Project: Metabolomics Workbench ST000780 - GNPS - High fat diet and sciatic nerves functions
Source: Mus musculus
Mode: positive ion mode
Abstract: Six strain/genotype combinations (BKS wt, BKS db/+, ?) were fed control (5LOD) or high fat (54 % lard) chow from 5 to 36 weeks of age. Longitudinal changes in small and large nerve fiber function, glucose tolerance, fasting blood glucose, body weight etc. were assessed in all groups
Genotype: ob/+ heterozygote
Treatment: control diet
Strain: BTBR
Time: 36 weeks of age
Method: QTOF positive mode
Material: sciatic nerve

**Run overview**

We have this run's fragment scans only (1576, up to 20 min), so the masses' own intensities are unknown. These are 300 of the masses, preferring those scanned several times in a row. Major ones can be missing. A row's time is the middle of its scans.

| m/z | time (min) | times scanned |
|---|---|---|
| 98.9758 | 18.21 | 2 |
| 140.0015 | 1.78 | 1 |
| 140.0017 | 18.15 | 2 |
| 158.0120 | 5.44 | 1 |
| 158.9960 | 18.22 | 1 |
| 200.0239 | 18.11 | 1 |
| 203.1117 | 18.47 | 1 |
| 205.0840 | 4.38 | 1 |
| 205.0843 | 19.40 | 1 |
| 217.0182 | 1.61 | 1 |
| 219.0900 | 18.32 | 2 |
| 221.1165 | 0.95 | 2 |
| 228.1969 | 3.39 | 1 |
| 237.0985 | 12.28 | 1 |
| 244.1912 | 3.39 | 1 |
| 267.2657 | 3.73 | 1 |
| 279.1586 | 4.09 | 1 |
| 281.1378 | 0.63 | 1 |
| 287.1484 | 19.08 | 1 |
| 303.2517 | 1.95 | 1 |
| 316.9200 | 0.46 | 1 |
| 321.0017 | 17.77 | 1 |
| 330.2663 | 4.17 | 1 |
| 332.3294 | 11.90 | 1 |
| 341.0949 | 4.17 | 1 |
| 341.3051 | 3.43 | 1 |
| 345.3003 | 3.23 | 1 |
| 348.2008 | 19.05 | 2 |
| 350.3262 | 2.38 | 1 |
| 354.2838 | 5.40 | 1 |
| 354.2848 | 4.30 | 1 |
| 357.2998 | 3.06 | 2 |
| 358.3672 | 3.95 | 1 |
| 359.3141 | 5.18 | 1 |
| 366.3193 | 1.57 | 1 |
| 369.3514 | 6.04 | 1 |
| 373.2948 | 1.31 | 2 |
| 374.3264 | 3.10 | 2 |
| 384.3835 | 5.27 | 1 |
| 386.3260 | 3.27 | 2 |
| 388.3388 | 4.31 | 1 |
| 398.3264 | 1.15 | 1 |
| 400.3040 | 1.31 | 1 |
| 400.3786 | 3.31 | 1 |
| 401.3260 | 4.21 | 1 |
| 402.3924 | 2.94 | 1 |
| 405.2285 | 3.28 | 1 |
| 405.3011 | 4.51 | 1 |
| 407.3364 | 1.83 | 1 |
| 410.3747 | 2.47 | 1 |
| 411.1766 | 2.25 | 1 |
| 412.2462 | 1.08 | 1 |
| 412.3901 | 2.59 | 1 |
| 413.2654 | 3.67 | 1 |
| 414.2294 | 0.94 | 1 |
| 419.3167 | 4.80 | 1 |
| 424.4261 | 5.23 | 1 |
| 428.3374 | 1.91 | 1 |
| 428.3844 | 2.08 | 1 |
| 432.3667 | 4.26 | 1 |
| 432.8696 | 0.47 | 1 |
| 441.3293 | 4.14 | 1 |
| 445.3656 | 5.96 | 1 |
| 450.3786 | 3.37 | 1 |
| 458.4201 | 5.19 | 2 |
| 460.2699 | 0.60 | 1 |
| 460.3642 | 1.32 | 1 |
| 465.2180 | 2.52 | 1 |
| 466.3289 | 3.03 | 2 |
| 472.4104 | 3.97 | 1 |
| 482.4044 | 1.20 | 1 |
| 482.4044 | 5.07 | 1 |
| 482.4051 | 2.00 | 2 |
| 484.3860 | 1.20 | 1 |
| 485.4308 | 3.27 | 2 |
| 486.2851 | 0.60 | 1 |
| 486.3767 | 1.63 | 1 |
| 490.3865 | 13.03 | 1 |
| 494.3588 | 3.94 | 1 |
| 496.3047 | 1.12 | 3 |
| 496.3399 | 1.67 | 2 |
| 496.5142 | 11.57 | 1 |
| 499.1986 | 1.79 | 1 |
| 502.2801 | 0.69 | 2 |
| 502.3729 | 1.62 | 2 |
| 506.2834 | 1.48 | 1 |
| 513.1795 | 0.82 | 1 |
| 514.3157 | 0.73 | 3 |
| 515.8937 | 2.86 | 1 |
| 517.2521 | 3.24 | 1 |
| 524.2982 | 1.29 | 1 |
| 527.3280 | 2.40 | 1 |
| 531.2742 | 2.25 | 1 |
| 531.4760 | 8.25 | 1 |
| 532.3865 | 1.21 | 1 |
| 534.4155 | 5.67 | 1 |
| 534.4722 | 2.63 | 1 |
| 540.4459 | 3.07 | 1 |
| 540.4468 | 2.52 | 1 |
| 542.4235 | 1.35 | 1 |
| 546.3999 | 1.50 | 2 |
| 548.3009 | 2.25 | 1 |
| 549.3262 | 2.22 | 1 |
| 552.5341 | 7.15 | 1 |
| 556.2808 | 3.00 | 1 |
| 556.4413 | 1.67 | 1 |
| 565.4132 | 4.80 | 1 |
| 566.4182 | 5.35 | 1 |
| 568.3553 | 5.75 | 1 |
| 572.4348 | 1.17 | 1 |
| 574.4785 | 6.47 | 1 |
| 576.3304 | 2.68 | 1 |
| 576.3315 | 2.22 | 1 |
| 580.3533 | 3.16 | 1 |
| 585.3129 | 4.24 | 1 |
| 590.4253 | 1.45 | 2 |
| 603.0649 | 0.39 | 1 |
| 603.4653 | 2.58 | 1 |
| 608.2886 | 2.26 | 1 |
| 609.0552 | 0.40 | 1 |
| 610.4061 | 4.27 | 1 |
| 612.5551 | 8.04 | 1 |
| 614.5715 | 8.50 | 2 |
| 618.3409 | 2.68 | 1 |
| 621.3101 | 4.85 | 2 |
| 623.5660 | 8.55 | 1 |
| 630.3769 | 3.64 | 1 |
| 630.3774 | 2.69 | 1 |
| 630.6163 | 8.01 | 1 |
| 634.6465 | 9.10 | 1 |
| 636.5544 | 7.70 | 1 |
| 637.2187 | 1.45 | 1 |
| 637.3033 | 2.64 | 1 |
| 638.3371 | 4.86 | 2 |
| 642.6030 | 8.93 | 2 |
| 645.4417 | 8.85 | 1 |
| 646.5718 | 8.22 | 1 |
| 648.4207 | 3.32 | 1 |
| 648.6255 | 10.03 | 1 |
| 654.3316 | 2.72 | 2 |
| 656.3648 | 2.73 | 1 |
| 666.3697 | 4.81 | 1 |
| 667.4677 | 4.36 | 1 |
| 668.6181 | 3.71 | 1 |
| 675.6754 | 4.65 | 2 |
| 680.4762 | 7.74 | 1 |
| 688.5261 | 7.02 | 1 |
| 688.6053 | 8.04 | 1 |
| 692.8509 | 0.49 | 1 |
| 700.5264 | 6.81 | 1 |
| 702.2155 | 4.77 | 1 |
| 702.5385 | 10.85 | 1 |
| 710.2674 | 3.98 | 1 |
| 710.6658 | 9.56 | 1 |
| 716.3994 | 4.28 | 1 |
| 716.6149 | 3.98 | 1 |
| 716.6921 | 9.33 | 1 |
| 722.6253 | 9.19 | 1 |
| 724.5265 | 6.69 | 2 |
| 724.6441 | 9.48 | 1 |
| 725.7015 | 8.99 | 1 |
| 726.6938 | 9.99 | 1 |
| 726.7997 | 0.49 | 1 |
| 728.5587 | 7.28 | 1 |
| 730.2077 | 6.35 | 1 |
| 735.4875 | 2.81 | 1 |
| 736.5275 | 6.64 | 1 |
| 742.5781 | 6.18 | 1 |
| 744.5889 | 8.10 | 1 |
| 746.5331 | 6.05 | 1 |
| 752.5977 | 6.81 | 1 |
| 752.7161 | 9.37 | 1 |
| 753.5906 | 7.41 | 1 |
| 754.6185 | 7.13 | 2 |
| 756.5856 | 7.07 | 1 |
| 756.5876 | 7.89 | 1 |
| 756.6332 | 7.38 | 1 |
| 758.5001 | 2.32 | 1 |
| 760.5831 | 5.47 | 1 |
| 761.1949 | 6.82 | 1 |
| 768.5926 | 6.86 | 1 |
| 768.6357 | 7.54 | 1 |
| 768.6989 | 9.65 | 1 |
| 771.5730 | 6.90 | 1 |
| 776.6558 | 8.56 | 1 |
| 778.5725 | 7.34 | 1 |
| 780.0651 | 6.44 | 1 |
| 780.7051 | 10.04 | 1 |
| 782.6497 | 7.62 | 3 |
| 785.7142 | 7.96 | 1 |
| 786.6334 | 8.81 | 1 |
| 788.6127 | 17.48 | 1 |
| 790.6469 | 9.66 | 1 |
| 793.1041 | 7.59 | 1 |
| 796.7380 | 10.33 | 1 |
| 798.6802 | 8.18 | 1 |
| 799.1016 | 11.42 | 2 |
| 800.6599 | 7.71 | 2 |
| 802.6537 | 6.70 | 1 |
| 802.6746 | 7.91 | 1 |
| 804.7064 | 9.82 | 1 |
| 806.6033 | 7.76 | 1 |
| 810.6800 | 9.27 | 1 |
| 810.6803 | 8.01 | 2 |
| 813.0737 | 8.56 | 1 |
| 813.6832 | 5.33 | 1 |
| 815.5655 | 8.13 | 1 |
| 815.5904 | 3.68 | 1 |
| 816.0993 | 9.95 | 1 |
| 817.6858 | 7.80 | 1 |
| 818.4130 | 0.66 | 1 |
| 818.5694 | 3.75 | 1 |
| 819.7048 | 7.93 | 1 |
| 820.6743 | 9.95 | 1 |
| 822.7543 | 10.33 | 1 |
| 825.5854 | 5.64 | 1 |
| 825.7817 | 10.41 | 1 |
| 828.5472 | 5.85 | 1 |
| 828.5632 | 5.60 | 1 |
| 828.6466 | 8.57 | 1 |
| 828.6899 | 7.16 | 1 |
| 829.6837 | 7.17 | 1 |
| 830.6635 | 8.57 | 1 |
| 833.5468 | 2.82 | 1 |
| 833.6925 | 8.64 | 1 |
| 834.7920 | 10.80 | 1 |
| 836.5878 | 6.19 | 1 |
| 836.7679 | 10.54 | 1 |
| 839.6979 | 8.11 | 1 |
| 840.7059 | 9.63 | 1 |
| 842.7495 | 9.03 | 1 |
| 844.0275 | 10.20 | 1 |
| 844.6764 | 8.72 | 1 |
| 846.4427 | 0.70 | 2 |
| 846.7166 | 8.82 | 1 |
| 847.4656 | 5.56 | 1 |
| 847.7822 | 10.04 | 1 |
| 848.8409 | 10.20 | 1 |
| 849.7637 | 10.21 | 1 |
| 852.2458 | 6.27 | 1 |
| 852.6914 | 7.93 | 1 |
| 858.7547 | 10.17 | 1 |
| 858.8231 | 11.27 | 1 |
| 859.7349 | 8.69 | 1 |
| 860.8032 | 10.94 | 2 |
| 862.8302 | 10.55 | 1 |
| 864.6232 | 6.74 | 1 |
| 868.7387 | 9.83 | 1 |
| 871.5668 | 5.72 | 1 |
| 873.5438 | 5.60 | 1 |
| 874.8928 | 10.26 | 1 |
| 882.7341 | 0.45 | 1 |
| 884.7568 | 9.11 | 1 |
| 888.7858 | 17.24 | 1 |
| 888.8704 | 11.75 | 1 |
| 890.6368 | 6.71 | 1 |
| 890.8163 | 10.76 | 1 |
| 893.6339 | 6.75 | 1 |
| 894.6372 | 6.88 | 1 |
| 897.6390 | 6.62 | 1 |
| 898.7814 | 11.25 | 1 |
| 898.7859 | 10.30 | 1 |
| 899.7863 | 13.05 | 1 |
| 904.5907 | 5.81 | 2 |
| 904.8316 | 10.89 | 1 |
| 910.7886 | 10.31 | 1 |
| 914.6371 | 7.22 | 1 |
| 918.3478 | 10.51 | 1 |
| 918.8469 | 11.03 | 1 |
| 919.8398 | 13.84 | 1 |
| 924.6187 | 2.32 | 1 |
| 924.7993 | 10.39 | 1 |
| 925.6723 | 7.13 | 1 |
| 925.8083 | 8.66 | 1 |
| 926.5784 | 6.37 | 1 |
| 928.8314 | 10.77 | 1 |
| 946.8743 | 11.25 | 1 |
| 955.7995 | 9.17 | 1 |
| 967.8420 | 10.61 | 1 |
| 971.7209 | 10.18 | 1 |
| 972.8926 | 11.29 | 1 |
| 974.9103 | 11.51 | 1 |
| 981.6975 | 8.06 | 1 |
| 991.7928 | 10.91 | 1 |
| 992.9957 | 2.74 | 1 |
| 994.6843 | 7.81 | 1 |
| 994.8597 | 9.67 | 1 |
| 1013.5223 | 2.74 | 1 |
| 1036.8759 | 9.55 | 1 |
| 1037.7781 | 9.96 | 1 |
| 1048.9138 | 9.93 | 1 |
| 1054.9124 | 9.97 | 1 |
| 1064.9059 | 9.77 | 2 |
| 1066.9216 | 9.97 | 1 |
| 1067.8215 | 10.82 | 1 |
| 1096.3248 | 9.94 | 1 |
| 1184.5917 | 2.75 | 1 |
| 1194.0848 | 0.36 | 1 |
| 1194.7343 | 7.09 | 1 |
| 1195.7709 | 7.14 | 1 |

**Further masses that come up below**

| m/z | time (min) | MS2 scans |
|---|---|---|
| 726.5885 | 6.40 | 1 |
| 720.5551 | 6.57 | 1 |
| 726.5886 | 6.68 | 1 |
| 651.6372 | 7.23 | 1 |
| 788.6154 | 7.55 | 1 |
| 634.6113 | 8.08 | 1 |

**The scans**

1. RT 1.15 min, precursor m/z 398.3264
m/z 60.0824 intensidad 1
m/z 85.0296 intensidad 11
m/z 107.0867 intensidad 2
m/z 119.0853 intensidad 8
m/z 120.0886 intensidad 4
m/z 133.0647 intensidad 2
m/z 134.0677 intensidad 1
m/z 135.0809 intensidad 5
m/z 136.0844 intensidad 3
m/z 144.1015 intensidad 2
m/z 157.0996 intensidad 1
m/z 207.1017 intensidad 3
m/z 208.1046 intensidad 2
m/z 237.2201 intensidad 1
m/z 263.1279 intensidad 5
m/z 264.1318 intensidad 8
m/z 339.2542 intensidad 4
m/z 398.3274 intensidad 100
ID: CAR 16:1, C23H43NO4, [M+H]+; acylcarnitine by its class-specific fragments.
Assigned peaks: 398.3274 = C23H44NO4+ precursor; 339.2542 = C20H35O4+ (loss of C3H9N); 207.1017 = C12H15O3+; 144.1015 = C7H14NO2+; 135.0809 = C9H11O+; 133.0647 = C9H9O+; 119.0853 = C9H11+; 107.0867 = C8H11+; 85.0296 = C4H5O2+

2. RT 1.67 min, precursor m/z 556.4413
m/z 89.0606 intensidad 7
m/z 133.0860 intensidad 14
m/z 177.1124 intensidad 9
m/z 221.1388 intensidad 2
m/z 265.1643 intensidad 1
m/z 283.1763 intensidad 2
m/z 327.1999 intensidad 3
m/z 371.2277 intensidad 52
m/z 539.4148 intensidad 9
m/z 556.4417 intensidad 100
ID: [M+NH4]+ of C28H58O9; probably Octaethylene glycol monododecyl ether, CCCCCCCCCCCCOCCOCCOCCOCCOCCOCCOCCOCCO or a near isomer. Confidence 0.71. Likely class: Organooxygen compounds.
Assigned peaks: 556.4417 = C28H62NO9+ precursor; 539.4148 = C28H59O9+ (loss of NH3); 371.2277 = C16H35O9+; 221.1388 = C10H21O5+; 177.1124 = C8H17O4+; 133.0860 = C6H13O3+; 89.0606 = C4H9O2+

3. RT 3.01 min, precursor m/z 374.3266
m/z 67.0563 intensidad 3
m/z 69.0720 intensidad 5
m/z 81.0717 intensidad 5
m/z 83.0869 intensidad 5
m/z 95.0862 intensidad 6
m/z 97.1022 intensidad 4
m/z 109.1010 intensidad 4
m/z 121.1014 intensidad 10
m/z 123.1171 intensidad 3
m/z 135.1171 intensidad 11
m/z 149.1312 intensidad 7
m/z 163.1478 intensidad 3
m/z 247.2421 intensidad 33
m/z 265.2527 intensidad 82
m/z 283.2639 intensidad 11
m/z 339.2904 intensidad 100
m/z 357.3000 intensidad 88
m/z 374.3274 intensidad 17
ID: Lipid MG 18:1 (C21H40O4, [M+NH4]+); chains and positions are not fixed. Confidence 0.91.
Assigned peaks: 374.3274 = C21H44NO4+ precursor; 357.3000 = C21H41O4+ (loss of NH3); 339.2904 = C21H39O3+ (loss of H2O + NH3); 283.2639 = C18H35O2+ (loss of C3H9NO2); 265.2527 = C18H33O+; 247.2421 = C18H31+; 135.1171 = C10H15+; 121.1014 = C9H13+; 109.1010 = C8H13+; 97.1022 = C7H13+; 95.0862 = C7H11+

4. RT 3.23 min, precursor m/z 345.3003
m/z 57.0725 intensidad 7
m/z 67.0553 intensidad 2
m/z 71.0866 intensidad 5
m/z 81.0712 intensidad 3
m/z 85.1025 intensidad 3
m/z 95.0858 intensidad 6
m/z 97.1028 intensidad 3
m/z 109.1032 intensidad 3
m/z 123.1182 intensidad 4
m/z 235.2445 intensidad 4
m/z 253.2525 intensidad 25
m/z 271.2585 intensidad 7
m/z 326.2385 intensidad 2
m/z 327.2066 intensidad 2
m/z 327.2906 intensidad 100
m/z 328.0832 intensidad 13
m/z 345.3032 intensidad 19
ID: A weak lead: MG 17:0, C20H40O4, [M+H]+. Confidence 0.62.
Assigned peaks: 345.3032 = C20H41O4+ precursor; 327.2906 = C20H39O3+ (loss of H2O); 253.2525 = C17H33O+ (loss of C3H8O3); 95.0858 = C7H11+; 71.0866 = C5H11+

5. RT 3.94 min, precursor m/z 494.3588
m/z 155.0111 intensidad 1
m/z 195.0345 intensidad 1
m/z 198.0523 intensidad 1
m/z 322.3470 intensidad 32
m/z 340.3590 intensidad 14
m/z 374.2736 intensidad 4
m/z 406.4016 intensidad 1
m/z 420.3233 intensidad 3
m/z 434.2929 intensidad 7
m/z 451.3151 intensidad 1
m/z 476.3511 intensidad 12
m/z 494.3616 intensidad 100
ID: Likely the lipid LPE O-20:1 (C25H52NO6P, [M+H]+). Confidence 0.89.
Assigned peaks: 494.3616 = C25H53NO6P+ precursor; 476.3511 = C25H51NO5P+ (loss of H2O); 420.3233 = C22H47NO4P+ (loss of C3H6O2); 340.3590 = C22H46NO+; 322.3470 = C22H44N+

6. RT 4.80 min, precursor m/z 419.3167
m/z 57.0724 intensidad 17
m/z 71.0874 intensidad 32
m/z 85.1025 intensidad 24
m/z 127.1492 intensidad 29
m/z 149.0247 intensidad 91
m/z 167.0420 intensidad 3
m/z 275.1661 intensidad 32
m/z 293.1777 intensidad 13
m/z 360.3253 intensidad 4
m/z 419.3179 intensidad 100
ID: [M+H]+ of C26H42O4; probably Diisononyl phthalate, CC(C)CCCCCCOC(=O)c1ccccc1C(=O)OCCCCCCC(C)C or a near isomer. Confidence 0.76. Likely class: Benzene and substituted derivatives.
Assigned peaks: 419.3179 = C26H43O4+ precursor; 275.1661 = C17H23O3+; 149.0247 = C8H5O3+; 127.1492 = C9H19+; 85.1025 = C6H13+

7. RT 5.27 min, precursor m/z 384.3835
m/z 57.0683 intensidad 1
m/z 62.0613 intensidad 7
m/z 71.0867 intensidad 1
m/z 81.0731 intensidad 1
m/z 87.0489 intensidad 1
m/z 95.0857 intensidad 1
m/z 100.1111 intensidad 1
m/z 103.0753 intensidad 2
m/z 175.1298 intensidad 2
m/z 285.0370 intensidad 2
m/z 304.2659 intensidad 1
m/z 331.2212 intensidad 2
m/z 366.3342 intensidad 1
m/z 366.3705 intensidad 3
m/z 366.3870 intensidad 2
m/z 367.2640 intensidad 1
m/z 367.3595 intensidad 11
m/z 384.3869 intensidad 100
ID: Level 3: NAE 22:0 | C24H49NO2 | [M+H]+.
Assigned peaks: 384.3869 = C24H50NO2+ precursor; 367.3595 = C24H47O2+ (loss of NH3); 103.0753 = C5H11O2+; 95.0857 = C7H11+; 71.0867 = C5H11+

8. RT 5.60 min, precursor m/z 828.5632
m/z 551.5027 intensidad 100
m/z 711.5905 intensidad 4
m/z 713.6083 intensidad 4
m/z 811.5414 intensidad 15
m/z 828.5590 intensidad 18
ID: Lipid: PI 32:0 (C41H79O13P, [M+NH4]+).
Assigned peaks: 828.5590 = C41H83NO13P+ precursor; 551.5027 = C35H67O4+

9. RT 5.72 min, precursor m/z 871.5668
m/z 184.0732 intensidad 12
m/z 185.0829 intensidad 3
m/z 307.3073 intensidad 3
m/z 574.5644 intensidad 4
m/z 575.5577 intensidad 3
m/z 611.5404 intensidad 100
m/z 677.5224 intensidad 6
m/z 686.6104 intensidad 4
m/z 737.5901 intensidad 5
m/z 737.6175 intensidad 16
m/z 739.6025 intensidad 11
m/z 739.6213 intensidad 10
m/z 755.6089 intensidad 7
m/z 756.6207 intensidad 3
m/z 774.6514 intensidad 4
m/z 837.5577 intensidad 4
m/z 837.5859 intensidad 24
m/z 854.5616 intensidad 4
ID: Likely the lipid PI O-38:5 (C47H83O12P, [M+H]+). Confidence 0.78.
Assigned peaks: 755.6089 = C44H83O9+; 739.6025 = C44H84O6P+; 611.5404 = C41H71O3+

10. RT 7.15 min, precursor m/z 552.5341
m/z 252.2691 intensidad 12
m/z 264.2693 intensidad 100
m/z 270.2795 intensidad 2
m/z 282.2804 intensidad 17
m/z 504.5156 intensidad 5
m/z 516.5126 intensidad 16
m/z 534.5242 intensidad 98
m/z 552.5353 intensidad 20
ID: The fragments point to ceramide: Cer 18:1;O2/17:0, C35H69NO3, [M+H]+.
Assigned peaks: 552.5353 = C35H70NO3+ precursor; 534.5242 = C35H68NO2+ (loss of H2O); 516.5126 = C35H66NO+ (loss of 2 H2O); 504.5156 = C34H66NO+ (loss of CH4O2); 282.2804 = C18H36NO+; 264.2693 = C18H34N+; 252.2691 = C17H34N+

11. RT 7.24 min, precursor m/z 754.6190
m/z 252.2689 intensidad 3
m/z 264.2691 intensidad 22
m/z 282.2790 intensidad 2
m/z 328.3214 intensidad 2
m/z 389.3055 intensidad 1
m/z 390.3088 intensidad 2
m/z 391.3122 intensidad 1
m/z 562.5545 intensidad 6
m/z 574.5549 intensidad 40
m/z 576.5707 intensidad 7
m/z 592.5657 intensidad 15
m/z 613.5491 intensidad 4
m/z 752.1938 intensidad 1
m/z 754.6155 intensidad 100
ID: Level 3: HexCer 18:1;O2/20:1 | C44H83NO8 | [M+H]+.
Assigned peaks: 754.6155 = C44H84NO8+ precursor; 592.5657 = C38H74NO3+; 576.5707 = C38H74NO2+; 574.5549 = C38H72NO2+; 562.5545 = C37H72NO2+; 328.3214 = C20H42NO2+; 282.2790 = C18H36NO+; 264.2691 = C18H34N+; 252.2689 = C17H34N+

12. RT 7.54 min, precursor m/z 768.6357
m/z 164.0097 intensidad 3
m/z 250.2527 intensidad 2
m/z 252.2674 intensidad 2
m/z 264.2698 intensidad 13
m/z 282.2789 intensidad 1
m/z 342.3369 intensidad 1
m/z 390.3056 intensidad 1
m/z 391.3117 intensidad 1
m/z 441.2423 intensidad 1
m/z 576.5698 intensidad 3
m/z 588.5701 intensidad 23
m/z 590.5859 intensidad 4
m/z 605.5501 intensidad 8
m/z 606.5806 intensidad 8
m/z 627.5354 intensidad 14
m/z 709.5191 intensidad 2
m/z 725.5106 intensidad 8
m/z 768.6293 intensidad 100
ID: hexosylceramide; HexCer 18:1;O2/21:1; C45H85NO8; [M+H]+.
Assigned peaks: 768.6293 = C45H86NO8+ precursor; 606.5806 = C39H76NO3+; 605.5501 = C39H73O4+; 590.5859 = C39H76NO2+; 588.5701 = C39H74NO2+; 576.5698 = C38H74NO2+; 342.3369 = C21H44NO2+; 282.2789 = C18H36NO+; 264.2698 = C18H34N+; 250.2527 = C17H32N+

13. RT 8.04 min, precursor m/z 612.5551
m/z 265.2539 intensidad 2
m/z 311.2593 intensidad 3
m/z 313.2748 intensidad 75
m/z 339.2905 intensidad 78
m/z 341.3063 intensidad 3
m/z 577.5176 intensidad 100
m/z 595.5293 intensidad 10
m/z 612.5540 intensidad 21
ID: DG 16:0_18:1, C37H70O5, [M+NH4]+; diacylglycerol by its class-specific fragments.
Assigned peaks: 612.5540 = C37H74NO5+ precursor; 595.5293 = C37H71O5+ (loss of NH3); 577.5176 = C37H69O4+ (loss of H2O + NH3); 339.2905 = C21H39O3+; 313.2748 = C19H37O3+

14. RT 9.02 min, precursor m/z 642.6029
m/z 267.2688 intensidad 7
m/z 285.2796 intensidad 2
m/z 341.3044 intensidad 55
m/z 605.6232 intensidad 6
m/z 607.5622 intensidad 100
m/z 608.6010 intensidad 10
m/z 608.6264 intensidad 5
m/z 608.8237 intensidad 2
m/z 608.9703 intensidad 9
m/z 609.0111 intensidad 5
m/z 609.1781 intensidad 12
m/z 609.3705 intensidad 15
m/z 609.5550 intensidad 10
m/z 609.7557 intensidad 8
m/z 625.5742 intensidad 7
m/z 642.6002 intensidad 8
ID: The fragments point to diacylglycerol: DG 18:0_18:0, C39H76O5, [M+NH4]+.
Assigned peaks: 642.6002 = C39H80NO5+ precursor; 341.3044 = C21H41O3+; 267.2688 = C18H35O+

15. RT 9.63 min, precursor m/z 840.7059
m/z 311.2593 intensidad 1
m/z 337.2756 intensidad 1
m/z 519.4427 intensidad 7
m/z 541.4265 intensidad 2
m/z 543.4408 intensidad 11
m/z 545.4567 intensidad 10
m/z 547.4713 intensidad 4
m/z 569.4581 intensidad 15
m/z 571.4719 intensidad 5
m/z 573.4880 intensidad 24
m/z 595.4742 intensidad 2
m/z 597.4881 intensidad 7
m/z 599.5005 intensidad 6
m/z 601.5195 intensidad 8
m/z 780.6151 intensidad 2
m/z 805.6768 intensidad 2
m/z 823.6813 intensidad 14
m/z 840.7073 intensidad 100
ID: triacylglycerol; TG 50:6; C53H90O6; [M+NH4]+.
Assigned peaks: 840.7073 = C53H94NO6+ precursor; 823.6813 = C53H91O6+ (loss of NH3); 805.6768 = C53H89O5+ (loss of H2O + NH3); 601.5195 = C39H69O4+; 597.4881 = C39H65O4+; 595.4742 = C39H63O4+; 573.4880 = C37H65O4+; 571.4719 = C37H63O4+; 569.4581 = C37H61O4+; 547.4713 = C35H63O4+; 545.4567 = C35H61O4+; 543.4408 = C35H59O4+; 541.4265 = C35H57O4+; 519.4427 = C33H59O4+; 337.2756 = C21H37O3+; 311.2593 = C19H35O3+

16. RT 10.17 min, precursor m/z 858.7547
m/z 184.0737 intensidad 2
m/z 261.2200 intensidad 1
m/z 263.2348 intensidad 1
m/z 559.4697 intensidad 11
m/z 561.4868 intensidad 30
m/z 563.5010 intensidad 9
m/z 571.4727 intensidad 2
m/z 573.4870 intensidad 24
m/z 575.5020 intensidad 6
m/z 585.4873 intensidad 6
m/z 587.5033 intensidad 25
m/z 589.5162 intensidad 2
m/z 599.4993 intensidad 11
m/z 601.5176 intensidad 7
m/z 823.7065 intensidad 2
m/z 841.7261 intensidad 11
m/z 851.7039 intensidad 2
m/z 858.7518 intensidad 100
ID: [M+NH4]+ of TG 51:4, C54H96O6 (rule-based lipid annotation).
Assigned peaks: 858.7518 = C54H100NO6+ precursor; 841.7261 = C54H97O6+ (loss of NH3); 601.5176 = C39H69O4+; 587.5033 = C38H67O4+; 585.4873 = C38H65O4+; 575.5020 = C37H67O4+; 573.4870 = C37H65O4+; 571.4727 = C37H63O4+; 561.4868 = C36H65O4+

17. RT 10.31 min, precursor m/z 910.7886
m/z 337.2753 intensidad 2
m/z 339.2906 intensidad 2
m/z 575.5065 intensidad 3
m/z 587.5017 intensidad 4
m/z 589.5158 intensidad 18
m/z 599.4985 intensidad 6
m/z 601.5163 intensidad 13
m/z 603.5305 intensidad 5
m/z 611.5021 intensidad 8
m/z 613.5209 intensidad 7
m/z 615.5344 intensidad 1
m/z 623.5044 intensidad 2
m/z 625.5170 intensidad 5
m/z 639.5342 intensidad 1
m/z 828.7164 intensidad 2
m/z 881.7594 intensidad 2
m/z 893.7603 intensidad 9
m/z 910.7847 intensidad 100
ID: [M+NH4]+ of TG 55:6, C58H100O6 (rule-based lipid annotation).
Assigned peaks: 910.7847 = C58H104NO6+ precursor; 893.7603 = C58H101O6+ (loss of NH3); 881.7594 = C57H101O6+ (loss of CH3N); 639.5342 = C42H71O4+; 625.5170 = C41H69O4+; 623.5044 = C41H67O4+; 615.5344 = C40H71O4+; 613.5209 = C40H69O4+; 611.5021 = C40H67O4+; 587.5017 = C38H67O4+; 575.5065 = C37H67O4+; 339.2906 = C21H39O3+; 337.2753 = C21H37O3+

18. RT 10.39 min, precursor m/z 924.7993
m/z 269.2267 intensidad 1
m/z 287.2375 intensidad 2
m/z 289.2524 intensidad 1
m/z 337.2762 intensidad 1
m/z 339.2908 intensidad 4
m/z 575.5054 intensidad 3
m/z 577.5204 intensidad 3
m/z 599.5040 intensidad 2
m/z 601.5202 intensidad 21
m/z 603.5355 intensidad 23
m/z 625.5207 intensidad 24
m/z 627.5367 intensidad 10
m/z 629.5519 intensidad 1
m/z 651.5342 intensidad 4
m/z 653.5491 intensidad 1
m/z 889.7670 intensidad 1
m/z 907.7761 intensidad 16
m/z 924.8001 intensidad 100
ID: Level 3: TG 56:6 | C59H102O6 | [M+NH4]+.
Assigned peaks: 924.8001 = C59H106NO6+ precursor; 907.7761 = C59H103O6+ (loss of NH3); 889.7670 = C59H101O5+ (loss of H2O + NH3); 653.5491 = C43H73O4+; 651.5342 = C43H71O4+; 629.5519 = C41H73O4+; 627.5367 = C41H71O4+; 625.5207 = C41H69O4+; 603.5355 = C39H71O4+; 601.5202 = C39H69O4+; 599.5040 = C39H67O4+; 577.5204 = C37H69O4+; 575.5054 = C37H67O4+; 339.2908 = C21H39O3+; 337.2762 = C21H37O3+; 289.2524 = C20H33O+; 287.2375 = C20H31O+; 269.2267 = C20H29+

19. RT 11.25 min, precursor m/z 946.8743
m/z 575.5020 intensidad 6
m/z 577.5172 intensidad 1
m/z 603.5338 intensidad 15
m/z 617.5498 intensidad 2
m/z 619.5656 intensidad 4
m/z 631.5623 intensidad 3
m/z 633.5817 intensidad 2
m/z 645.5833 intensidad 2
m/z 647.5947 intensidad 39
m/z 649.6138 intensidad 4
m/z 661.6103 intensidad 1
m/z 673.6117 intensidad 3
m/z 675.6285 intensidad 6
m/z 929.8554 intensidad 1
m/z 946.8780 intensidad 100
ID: [M+NH4]+ of TG 57:2, C60H112O6 (rule-based lipid annotation). Sum composition; the individual chains are not resolved.
Assigned peaks: 946.8780 = C60H116NO6+ precursor; 675.6285 = C44H83O4+; 673.6117 = C44H81O4+; 649.6138 = C42H81O4+; 645.5833 = C42H77O4+; 633.5817 = C41H77O4+; 619.5656 = C40H75O4+; 617.5498 = C40H73O4+; 603.5338 = C39H71O4+; 575.5020 = C37H67O4+

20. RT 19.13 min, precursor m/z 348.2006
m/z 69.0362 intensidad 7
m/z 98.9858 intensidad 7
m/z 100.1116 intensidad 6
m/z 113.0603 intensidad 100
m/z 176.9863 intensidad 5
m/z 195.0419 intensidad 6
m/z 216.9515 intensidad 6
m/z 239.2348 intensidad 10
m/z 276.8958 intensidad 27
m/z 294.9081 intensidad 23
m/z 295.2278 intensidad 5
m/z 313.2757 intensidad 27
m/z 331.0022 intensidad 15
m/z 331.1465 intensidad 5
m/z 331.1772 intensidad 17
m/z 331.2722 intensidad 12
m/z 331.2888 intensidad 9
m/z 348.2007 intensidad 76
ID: Likely Tetraethylene glycol dimethacrylate, C=C(C)C(=O)OCCOCCOCCOCCOC(=O)C(=C)C (C16H26O7, [M+NH4]+). Confidence 0.71.
Assigned peaks: 348.2007 = C16H30NO7+ precursor; 331.1772 = C16H27O7+ (loss of NH3); 113.0603 = C6H9O2+ from *CCOC(=O)C(=C)C
Chance of each structure for C16H26O7 [M+NH4]+: 0.71 Tetraethylene glycol dimethacrylate, C=C(C)C(=O)OCCOCCOCCOCCOC(=O)C(=C)C; 0.29 not listed

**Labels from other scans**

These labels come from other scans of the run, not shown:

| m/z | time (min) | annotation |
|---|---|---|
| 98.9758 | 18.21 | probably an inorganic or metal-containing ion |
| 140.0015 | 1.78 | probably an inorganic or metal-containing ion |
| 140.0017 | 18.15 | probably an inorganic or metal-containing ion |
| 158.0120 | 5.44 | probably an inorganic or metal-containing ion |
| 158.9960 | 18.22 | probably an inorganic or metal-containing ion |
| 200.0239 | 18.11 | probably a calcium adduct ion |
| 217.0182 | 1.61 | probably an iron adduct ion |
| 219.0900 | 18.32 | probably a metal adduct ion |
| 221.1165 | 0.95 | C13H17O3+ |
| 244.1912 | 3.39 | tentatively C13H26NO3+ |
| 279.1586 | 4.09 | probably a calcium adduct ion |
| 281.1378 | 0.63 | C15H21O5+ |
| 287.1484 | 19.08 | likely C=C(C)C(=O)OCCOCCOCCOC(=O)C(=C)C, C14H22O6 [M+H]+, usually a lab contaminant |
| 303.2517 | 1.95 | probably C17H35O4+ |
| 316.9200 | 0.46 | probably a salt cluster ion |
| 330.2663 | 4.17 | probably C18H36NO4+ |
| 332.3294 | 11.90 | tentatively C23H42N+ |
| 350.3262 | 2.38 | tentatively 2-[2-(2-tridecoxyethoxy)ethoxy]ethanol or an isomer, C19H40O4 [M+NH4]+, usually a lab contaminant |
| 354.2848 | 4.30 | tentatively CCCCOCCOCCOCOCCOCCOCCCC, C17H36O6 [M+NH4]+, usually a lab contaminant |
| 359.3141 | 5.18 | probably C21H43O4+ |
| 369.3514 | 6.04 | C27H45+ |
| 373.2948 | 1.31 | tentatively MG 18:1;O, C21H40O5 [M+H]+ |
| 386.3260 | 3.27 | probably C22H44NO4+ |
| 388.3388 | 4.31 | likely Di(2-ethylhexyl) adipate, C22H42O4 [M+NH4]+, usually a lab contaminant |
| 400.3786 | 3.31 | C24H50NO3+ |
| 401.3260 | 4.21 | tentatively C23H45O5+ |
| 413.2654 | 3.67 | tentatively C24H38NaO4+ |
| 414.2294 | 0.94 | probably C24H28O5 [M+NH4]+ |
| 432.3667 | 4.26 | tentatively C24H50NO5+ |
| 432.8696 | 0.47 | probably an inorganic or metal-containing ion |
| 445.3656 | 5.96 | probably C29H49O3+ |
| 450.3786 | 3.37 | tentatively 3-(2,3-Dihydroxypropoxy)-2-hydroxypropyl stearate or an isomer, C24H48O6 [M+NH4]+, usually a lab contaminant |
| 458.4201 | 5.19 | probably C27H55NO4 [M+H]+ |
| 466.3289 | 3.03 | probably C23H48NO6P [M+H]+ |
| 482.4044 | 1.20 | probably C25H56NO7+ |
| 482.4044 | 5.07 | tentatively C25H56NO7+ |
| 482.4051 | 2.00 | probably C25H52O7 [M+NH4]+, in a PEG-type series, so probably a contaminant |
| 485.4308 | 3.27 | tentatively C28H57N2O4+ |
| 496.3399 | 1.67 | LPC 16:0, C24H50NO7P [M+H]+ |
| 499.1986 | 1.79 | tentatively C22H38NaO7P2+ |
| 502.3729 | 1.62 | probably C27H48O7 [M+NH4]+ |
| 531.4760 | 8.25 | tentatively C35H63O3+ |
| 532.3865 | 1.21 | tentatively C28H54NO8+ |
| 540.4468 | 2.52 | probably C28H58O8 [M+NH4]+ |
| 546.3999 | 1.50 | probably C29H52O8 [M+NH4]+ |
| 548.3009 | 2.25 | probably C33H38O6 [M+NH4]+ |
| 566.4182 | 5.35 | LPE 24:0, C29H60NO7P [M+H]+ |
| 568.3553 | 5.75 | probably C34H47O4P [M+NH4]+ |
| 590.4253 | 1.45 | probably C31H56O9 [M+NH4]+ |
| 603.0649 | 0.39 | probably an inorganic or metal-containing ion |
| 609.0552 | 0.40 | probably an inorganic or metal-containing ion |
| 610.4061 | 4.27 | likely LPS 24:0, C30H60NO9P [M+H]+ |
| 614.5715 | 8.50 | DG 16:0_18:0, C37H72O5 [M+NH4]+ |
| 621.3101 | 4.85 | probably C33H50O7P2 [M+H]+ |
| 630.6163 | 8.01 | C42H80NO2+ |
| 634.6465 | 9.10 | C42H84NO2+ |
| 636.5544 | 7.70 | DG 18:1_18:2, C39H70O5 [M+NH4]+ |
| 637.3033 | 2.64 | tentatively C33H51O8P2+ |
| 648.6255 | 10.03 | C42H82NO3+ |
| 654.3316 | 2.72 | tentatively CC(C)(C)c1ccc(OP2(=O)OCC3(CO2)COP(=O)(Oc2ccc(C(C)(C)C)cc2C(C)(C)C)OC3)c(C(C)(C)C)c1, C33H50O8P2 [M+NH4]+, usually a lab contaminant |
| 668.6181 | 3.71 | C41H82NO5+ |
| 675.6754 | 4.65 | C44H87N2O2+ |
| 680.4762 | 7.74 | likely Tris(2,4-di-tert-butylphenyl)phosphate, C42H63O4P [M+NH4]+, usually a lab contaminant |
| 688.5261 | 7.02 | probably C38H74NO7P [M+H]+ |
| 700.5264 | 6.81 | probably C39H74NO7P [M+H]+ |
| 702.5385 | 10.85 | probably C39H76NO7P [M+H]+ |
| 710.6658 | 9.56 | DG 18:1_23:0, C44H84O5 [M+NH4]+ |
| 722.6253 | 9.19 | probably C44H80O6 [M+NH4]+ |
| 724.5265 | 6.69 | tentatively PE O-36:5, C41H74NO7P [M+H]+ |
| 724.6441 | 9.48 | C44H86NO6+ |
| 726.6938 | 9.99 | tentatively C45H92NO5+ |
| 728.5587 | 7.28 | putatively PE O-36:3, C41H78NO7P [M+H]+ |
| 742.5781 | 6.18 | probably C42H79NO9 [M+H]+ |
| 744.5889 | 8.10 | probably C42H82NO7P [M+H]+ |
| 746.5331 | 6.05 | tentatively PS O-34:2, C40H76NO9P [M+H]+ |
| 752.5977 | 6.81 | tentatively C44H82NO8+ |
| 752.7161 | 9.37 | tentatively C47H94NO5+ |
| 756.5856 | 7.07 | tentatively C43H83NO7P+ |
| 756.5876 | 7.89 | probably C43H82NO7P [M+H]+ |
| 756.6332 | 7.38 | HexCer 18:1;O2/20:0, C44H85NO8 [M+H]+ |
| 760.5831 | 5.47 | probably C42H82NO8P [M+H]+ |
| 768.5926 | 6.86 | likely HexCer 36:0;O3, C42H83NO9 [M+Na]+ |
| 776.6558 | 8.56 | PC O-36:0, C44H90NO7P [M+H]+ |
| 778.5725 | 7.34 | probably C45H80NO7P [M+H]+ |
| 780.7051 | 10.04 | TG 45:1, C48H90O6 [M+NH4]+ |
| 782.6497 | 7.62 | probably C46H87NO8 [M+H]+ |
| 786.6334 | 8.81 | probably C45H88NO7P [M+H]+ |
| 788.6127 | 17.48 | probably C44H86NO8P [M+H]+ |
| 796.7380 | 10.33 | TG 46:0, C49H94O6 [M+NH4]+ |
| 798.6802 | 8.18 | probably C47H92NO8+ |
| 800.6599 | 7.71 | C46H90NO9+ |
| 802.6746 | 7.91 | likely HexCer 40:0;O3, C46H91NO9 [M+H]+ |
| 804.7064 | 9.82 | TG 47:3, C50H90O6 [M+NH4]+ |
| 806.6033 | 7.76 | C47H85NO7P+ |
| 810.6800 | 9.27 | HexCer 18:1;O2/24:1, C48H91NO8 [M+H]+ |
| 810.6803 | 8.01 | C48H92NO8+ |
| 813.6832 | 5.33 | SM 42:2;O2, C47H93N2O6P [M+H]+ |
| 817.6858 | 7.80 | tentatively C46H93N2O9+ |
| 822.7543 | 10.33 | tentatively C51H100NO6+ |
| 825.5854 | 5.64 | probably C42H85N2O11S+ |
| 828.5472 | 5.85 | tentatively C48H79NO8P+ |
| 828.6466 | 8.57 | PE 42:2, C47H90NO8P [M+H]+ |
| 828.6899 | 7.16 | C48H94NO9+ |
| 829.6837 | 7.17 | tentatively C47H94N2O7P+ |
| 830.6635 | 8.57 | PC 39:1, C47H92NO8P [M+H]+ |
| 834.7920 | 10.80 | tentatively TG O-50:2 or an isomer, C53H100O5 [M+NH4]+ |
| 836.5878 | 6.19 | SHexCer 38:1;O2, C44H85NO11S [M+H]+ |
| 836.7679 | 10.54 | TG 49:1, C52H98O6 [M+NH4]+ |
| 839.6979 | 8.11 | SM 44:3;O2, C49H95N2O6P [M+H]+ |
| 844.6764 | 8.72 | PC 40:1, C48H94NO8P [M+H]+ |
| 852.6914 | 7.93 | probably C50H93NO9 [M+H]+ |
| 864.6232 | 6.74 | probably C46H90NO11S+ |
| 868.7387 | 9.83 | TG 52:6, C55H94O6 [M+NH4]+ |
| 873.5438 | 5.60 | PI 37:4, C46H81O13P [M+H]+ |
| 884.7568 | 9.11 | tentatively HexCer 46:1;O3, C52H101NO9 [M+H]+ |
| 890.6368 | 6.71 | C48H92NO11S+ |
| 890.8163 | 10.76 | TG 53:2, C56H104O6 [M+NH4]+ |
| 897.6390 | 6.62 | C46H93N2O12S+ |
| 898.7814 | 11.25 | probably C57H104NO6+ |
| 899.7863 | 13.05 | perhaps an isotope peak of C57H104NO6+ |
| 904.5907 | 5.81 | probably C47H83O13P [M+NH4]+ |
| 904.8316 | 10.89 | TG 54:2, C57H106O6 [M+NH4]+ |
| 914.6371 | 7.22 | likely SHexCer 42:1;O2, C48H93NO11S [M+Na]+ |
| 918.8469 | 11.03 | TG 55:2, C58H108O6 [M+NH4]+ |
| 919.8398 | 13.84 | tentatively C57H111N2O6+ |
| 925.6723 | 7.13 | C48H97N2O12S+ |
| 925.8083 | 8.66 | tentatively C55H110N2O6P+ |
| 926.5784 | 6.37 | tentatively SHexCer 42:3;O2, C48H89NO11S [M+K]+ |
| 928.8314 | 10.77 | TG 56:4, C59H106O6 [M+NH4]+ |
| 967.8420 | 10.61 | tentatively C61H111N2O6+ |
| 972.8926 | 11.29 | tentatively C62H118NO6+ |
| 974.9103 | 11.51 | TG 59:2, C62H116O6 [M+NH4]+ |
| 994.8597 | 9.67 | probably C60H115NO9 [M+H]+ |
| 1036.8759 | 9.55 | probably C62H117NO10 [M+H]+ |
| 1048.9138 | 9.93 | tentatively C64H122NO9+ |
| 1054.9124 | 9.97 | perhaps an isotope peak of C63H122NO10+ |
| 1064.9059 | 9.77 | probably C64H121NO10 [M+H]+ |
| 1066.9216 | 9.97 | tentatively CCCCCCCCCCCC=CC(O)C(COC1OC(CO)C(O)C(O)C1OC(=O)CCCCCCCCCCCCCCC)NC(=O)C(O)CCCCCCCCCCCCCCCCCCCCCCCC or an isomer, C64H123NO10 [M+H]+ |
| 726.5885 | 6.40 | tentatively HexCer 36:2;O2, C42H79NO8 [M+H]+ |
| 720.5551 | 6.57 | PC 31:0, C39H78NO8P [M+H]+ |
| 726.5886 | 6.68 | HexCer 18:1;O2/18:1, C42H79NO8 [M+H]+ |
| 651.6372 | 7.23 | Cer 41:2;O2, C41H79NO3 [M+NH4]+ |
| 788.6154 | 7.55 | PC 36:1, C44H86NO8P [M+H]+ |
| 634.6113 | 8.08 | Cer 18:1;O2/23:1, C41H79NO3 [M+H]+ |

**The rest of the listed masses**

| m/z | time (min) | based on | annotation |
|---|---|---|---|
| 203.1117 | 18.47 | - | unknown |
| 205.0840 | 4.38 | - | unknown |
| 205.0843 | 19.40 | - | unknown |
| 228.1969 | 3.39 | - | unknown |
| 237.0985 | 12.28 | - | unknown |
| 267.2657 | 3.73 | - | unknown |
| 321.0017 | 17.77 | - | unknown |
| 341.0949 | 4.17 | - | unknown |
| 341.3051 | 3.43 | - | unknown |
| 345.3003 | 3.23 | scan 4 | tentatively MG 17:0, C20H40O4 [M+H]+ |
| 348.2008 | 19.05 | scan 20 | likely Tetraethylene glycol dimethacrylate, C16H26O7 [M+NH4]+, usually a lab contaminant |
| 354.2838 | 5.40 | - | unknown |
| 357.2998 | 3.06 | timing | probably [M+H]+ of the molecule that gives 374.3264 (MG 18:1) |
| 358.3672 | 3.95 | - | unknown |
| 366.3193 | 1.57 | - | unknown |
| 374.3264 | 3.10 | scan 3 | MG 18:1, C21H40O4 [M+NH4]+ |
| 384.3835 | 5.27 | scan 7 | NAE 22:0, C24H49NO2 [M+H]+ |
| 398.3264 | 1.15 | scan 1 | CAR 16:1, C23H43NO4 [M+H]+ |
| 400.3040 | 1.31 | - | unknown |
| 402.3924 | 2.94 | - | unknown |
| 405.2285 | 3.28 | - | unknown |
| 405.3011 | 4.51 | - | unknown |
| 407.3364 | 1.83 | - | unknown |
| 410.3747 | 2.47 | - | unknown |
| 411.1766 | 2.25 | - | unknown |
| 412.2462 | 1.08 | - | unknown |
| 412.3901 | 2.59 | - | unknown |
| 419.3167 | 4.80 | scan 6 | likely Diisononyl phthalate or an isomer, C26H42O4 [M+H]+, usually a lab contaminant |
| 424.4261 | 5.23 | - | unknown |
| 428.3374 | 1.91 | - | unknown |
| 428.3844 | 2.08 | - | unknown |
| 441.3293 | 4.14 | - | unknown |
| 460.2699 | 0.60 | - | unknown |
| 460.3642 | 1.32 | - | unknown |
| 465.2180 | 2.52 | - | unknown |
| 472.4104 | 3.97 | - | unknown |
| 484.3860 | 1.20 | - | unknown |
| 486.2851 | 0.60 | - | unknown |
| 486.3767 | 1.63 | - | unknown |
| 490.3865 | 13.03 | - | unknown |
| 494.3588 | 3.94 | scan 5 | likely LPE O-20:1, C25H52NO6P [M+H]+ |
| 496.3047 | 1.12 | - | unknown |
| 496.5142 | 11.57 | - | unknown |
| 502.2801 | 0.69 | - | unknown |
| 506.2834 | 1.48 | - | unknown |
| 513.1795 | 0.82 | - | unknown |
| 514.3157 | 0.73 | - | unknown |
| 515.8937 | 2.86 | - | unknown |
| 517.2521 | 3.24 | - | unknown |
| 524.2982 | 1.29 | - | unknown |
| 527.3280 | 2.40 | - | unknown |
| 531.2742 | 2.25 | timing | probably [M+H]+ of the molecule that gives 548.3009 (C33H38O6) |
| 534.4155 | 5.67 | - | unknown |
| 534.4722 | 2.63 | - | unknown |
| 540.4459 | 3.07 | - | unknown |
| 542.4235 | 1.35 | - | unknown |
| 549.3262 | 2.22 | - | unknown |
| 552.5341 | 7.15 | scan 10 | Cer 18:1;O2/17:0, C35H69NO3 [M+H]+ |
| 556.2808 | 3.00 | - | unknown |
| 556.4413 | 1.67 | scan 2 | likely Octaethylene glycol monododecyl ether or an isomer, C28H58O9 [M+NH4]+, usually a lab contaminant |
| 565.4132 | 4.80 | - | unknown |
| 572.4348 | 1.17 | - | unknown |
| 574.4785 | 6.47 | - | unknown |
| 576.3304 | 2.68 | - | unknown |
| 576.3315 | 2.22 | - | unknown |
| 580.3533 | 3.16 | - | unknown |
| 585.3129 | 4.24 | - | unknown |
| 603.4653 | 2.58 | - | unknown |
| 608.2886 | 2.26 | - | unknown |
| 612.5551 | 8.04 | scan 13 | DG 16:0_18:1, C37H70O5 [M+NH4]+ |
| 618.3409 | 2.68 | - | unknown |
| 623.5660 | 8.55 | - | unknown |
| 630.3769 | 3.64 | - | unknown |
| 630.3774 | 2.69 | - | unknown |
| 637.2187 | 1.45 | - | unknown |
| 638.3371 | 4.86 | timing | probably [M+NH4]+ of the molecule that gives 621.3101 (C33H50O7P2) |
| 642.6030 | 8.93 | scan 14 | DG 18:0_18:0, C39H76O5 [M+NH4]+ |
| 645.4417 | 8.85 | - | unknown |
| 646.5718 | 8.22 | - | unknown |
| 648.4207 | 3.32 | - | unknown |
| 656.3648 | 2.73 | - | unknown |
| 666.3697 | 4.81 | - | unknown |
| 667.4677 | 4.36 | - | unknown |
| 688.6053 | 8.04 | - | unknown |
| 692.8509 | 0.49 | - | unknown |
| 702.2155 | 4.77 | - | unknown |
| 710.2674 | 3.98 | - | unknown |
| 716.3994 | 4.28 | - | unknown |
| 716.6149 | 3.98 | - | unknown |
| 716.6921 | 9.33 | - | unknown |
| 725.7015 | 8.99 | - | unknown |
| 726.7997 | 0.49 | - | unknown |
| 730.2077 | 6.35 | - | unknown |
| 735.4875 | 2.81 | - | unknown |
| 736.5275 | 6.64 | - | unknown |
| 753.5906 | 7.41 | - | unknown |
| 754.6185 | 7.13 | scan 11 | HexCer 18:1;O2/20:1, C44H83NO8 [M+H]+ |
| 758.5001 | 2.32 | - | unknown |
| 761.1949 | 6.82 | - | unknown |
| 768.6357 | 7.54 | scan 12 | HexCer 18:1;O2/21:1, C45H85NO8 [M+H]+ |
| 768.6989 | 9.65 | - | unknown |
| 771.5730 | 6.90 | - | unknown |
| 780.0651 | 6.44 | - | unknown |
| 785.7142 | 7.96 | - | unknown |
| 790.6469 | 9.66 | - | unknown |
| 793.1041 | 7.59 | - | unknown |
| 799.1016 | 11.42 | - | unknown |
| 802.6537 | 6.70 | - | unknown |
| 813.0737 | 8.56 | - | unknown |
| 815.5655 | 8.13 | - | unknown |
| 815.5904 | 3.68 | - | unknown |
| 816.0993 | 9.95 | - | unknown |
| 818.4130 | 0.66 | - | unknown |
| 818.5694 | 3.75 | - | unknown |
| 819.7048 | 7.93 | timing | probably [M+NH4]+ of the molecule that gives 802.6746 (likely HexCer 40:0;O3) |
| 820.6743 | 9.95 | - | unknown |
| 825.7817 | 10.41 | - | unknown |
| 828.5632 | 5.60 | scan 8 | PI 32:0, C41H79O13P [M+NH4]+ |
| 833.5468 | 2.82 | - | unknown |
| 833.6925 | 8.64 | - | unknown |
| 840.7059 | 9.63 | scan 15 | TG 50:6, C53H90O6 [M+NH4]+ |
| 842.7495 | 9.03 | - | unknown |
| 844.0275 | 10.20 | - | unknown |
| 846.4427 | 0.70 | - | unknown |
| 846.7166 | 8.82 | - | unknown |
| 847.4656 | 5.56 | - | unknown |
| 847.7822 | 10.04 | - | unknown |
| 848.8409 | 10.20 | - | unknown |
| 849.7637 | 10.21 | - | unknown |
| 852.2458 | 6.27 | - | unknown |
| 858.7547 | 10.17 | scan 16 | TG 51:4, C54H96O6 [M+NH4]+ |
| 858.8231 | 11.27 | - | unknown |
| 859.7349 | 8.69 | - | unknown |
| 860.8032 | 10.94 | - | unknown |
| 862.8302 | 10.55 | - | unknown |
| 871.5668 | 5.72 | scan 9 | likely PI O-38:5, C47H83O12P [M+H]+ |
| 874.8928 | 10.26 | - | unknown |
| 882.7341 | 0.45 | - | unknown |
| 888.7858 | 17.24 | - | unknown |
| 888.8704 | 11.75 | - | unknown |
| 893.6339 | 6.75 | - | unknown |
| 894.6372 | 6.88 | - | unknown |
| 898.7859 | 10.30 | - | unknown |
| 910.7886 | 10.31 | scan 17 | TG 55:6, C58H100O6 [M+NH4]+ |
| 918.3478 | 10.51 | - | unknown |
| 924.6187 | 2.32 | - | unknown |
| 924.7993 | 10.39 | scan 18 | TG 56:6, C59H102O6 [M+NH4]+ |
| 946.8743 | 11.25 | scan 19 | TG 57:2, C60H112O6 [M+NH4]+ |
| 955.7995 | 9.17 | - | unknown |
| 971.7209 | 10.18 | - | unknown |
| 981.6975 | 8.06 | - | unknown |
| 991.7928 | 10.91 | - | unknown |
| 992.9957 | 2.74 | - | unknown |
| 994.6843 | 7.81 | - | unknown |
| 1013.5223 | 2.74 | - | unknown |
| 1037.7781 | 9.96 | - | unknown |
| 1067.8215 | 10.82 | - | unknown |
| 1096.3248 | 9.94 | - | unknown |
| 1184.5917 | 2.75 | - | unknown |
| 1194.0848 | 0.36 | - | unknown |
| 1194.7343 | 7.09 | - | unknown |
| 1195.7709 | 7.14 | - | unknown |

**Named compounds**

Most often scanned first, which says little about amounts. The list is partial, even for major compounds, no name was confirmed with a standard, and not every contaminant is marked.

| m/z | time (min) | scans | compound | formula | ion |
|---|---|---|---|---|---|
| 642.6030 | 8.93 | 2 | DG 18:0_18:0 | C39H76O5 | [M+NH4]+ |
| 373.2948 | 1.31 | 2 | tentatively MG 18:1;O | C21H40O5 | [M+H]+ |
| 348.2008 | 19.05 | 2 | likely Tetraethylene glycol dimethacrylate, usually a lab contaminant | C16H26O7 | [M+NH4]+ |
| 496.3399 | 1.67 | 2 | LPC 16:0 | C24H50NO7P | [M+H]+ |
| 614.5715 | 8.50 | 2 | DG 16:0_18:0 | C37H72O5 | [M+NH4]+ |
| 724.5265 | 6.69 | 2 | tentatively PE O-36:5 | C41H74NO7P | [M+H]+ |
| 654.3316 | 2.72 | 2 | tentatively CC(C)(C)c1ccc(OP2(=O)OCC3(CO2)COP(=O)(Oc2ccc(C(C)(C)C)cc2C(C)(C)C)OC3)c(C(C)(C)C)c1, usually a lab contaminant | C33H50O8P2 | [M+NH4]+ |
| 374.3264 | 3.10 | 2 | MG 18:1 | C21H40O4 | [M+NH4]+ |
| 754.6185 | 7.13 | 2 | HexCer 18:1;O2/20:1 | C44H83NO8 | [M+H]+ |
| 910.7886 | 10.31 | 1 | TG 55:6 | C58H100O6 | [M+NH4]+ |
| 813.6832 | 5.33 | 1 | SM 42:2;O2 | C47H93N2O6P | [M+H]+ |
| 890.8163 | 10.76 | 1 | TG 53:2 | C56H104O6 | [M+NH4]+ |
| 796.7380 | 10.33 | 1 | TG 46:0 | C49H94O6 | [M+NH4]+ |
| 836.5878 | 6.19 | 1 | SHexCer 38:1;O2 | C44H85NO11S | [M+H]+ |
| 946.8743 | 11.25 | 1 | TG 57:2 | C60H112O6 | [M+NH4]+ |
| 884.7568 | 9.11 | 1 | tentatively HexCer 46:1;O3 | C52H101NO9 | [M+H]+ |
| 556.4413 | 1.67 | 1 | likely Octaethylene glycol monododecyl ether or an isomer, usually a lab contaminant | C28H58O9 | [M+NH4]+ |
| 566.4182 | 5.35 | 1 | LPE 24:0 | C29H60NO7P | [M+H]+ |
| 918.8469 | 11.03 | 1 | TG 55:2 | C58H108O6 | [M+NH4]+ |
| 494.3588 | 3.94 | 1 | likely LPE O-20:1 | C25H52NO6P | [M+H]+ |
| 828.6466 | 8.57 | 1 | PE 42:2 | C47H90NO8P | [M+H]+ |
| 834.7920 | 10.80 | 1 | tentatively TG O-50:2 or an isomer | C53H100O5 | [M+NH4]+ |
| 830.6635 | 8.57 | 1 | PC 39:1 | C47H92NO8P | [M+H]+ |
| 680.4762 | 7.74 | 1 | likely Tris(2,4-di-tert-butylphenyl)phosphate, usually a lab contaminant | C42H63O4P | [M+NH4]+ |
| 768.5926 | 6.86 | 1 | likely HexCer 36:0;O3 | C42H83NO9 | [M+Na]+ |
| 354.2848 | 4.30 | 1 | tentatively CCCCOCCOCCOCOCCOCCOCCCC, usually a lab contaminant | C17H36O6 | [M+NH4]+ |
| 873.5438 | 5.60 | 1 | PI 37:4 | C46H81O13P | [M+H]+ |
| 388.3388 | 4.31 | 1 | likely Di(2-ethylhexyl) adipate, usually a lab contaminant | C22H42O4 | [M+NH4]+ |
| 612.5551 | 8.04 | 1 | DG 16:0_18:1 | C37H70O5 | [M+NH4]+ |
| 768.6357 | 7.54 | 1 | HexCer 18:1;O2/21:1 | C45H85NO8 | [M+H]+ |
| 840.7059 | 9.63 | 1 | TG 50:6 | C53H90O6 | [M+NH4]+ |
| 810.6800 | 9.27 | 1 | HexCer 18:1;O2/24:1 | C48H91NO8 | [M+H]+ |
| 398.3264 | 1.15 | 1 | CAR 16:1 | C23H43NO4 | [M+H]+ |
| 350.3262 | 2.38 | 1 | tentatively 2-[2-(2-tridecoxyethoxy)ethoxy]ethanol or an isomer, usually a lab contaminant | C19H40O4 | [M+NH4]+ |
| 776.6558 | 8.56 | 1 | PC O-36:0 | C44H90NO7P | [M+H]+ |
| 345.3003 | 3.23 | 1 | tentatively MG 17:0 | C20H40O4 | [M+H]+ |
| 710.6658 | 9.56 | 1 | DG 18:1_23:0 | C44H84O5 | [M+NH4]+ |
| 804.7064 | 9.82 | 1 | TG 47:3 | C50H90O6 | [M+NH4]+ |
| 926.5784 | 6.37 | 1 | tentatively SHexCer 42:3;O2 | C48H89NO11S | [M+K]+ |
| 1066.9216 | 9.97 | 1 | tentatively CCCCCCCCCCCC=CC(O)C(COC1OC(CO)C(O)C(O)C1OC(=O)CCCCCCCCCCCCCCC)NC(=O)C(O)CCCCCCCCCCCCCCCCCCCCCCCC or an isomer | C64H123NO10 | [M+H]+ |
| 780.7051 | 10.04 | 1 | TG 45:1 | C48H90O6 | [M+NH4]+ |
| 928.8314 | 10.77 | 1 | TG 56:4 | C59H106O6 | [M+NH4]+ |
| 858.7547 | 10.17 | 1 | TG 51:4 | C54H96O6 | [M+NH4]+ |
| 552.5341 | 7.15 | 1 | Cer 18:1;O2/17:0 | C35H69NO3 | [M+H]+ |
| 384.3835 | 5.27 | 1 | NAE 22:0 | C24H49NO2 | [M+H]+ |
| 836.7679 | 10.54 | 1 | TG 49:1 | C52H98O6 | [M+NH4]+ |
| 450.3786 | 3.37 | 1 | tentatively 3-(2,3-Dihydroxypropoxy)-2-hydroxypropyl stearate or an isomer, usually a lab contaminant | C24H48O6 | [M+NH4]+ |
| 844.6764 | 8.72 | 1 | PC 40:1 | C48H94NO8P | [M+H]+ |
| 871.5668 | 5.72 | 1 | likely PI O-38:5 | C47H83O12P | [M+H]+ |
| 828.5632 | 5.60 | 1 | PI 32:0 | C41H79O13P | [M+NH4]+ |
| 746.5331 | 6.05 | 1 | tentatively PS O-34:2 | C40H76NO9P | [M+H]+ |
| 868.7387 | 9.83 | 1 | TG 52:6 | C55H94O6 | [M+NH4]+ |
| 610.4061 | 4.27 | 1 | likely LPS 24:0 | C30H60NO9P | [M+H]+ |
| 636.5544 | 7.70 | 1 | DG 18:1_18:2 | C39H70O5 | [M+NH4]+ |
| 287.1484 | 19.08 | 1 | likely C=C(C)C(=O)OCCOCCOCCOC(=O)C(=C)C, usually a lab contaminant | C14H22O6 | [M+H]+ |
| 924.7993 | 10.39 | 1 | TG 56:6 | C59H102O6 | [M+NH4]+ |
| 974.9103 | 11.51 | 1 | TG 59:2 | C62H116O6 | [M+NH4]+ |
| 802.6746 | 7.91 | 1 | likely HexCer 40:0;O3 | C46H91NO9 | [M+H]+ |
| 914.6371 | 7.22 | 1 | likely SHexCer 42:1;O2 | C48H93NO11S | [M+Na]+ |
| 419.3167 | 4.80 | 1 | likely Diisononyl phthalate or an isomer, usually a lab contaminant | C26H42O4 | [M+H]+ |
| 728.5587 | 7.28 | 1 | putatively PE O-36:3 | C41H78NO7P | [M+H]+ |
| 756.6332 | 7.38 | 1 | HexCer 18:1;O2/20:0 | C44H85NO8 | [M+H]+ |
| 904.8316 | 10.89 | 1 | TG 54:2 | C57H106O6 | [M+NH4]+ |
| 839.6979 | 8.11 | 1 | SM 44:3;O2 | C49H95N2O6P | [M+H]+ |
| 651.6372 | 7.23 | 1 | Cer 41:2;O2 | C41H79NO3 | [M+NH4]+ |
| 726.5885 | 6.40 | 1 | tentatively HexCer 36:2;O2 | C42H79NO8 | [M+H]+ |
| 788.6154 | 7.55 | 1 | PC 36:1 | C44H86NO8P | [M+H]+ |
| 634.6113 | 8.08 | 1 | Cer 18:1;O2/23:1 | C41H79NO3 | [M+H]+ |
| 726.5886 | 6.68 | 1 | HexCer 18:1;O2/18:1 | C42H79NO8 | [M+H]+ |
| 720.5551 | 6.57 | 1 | PC 31:0 | C39H78NO8P | [M+H]+ |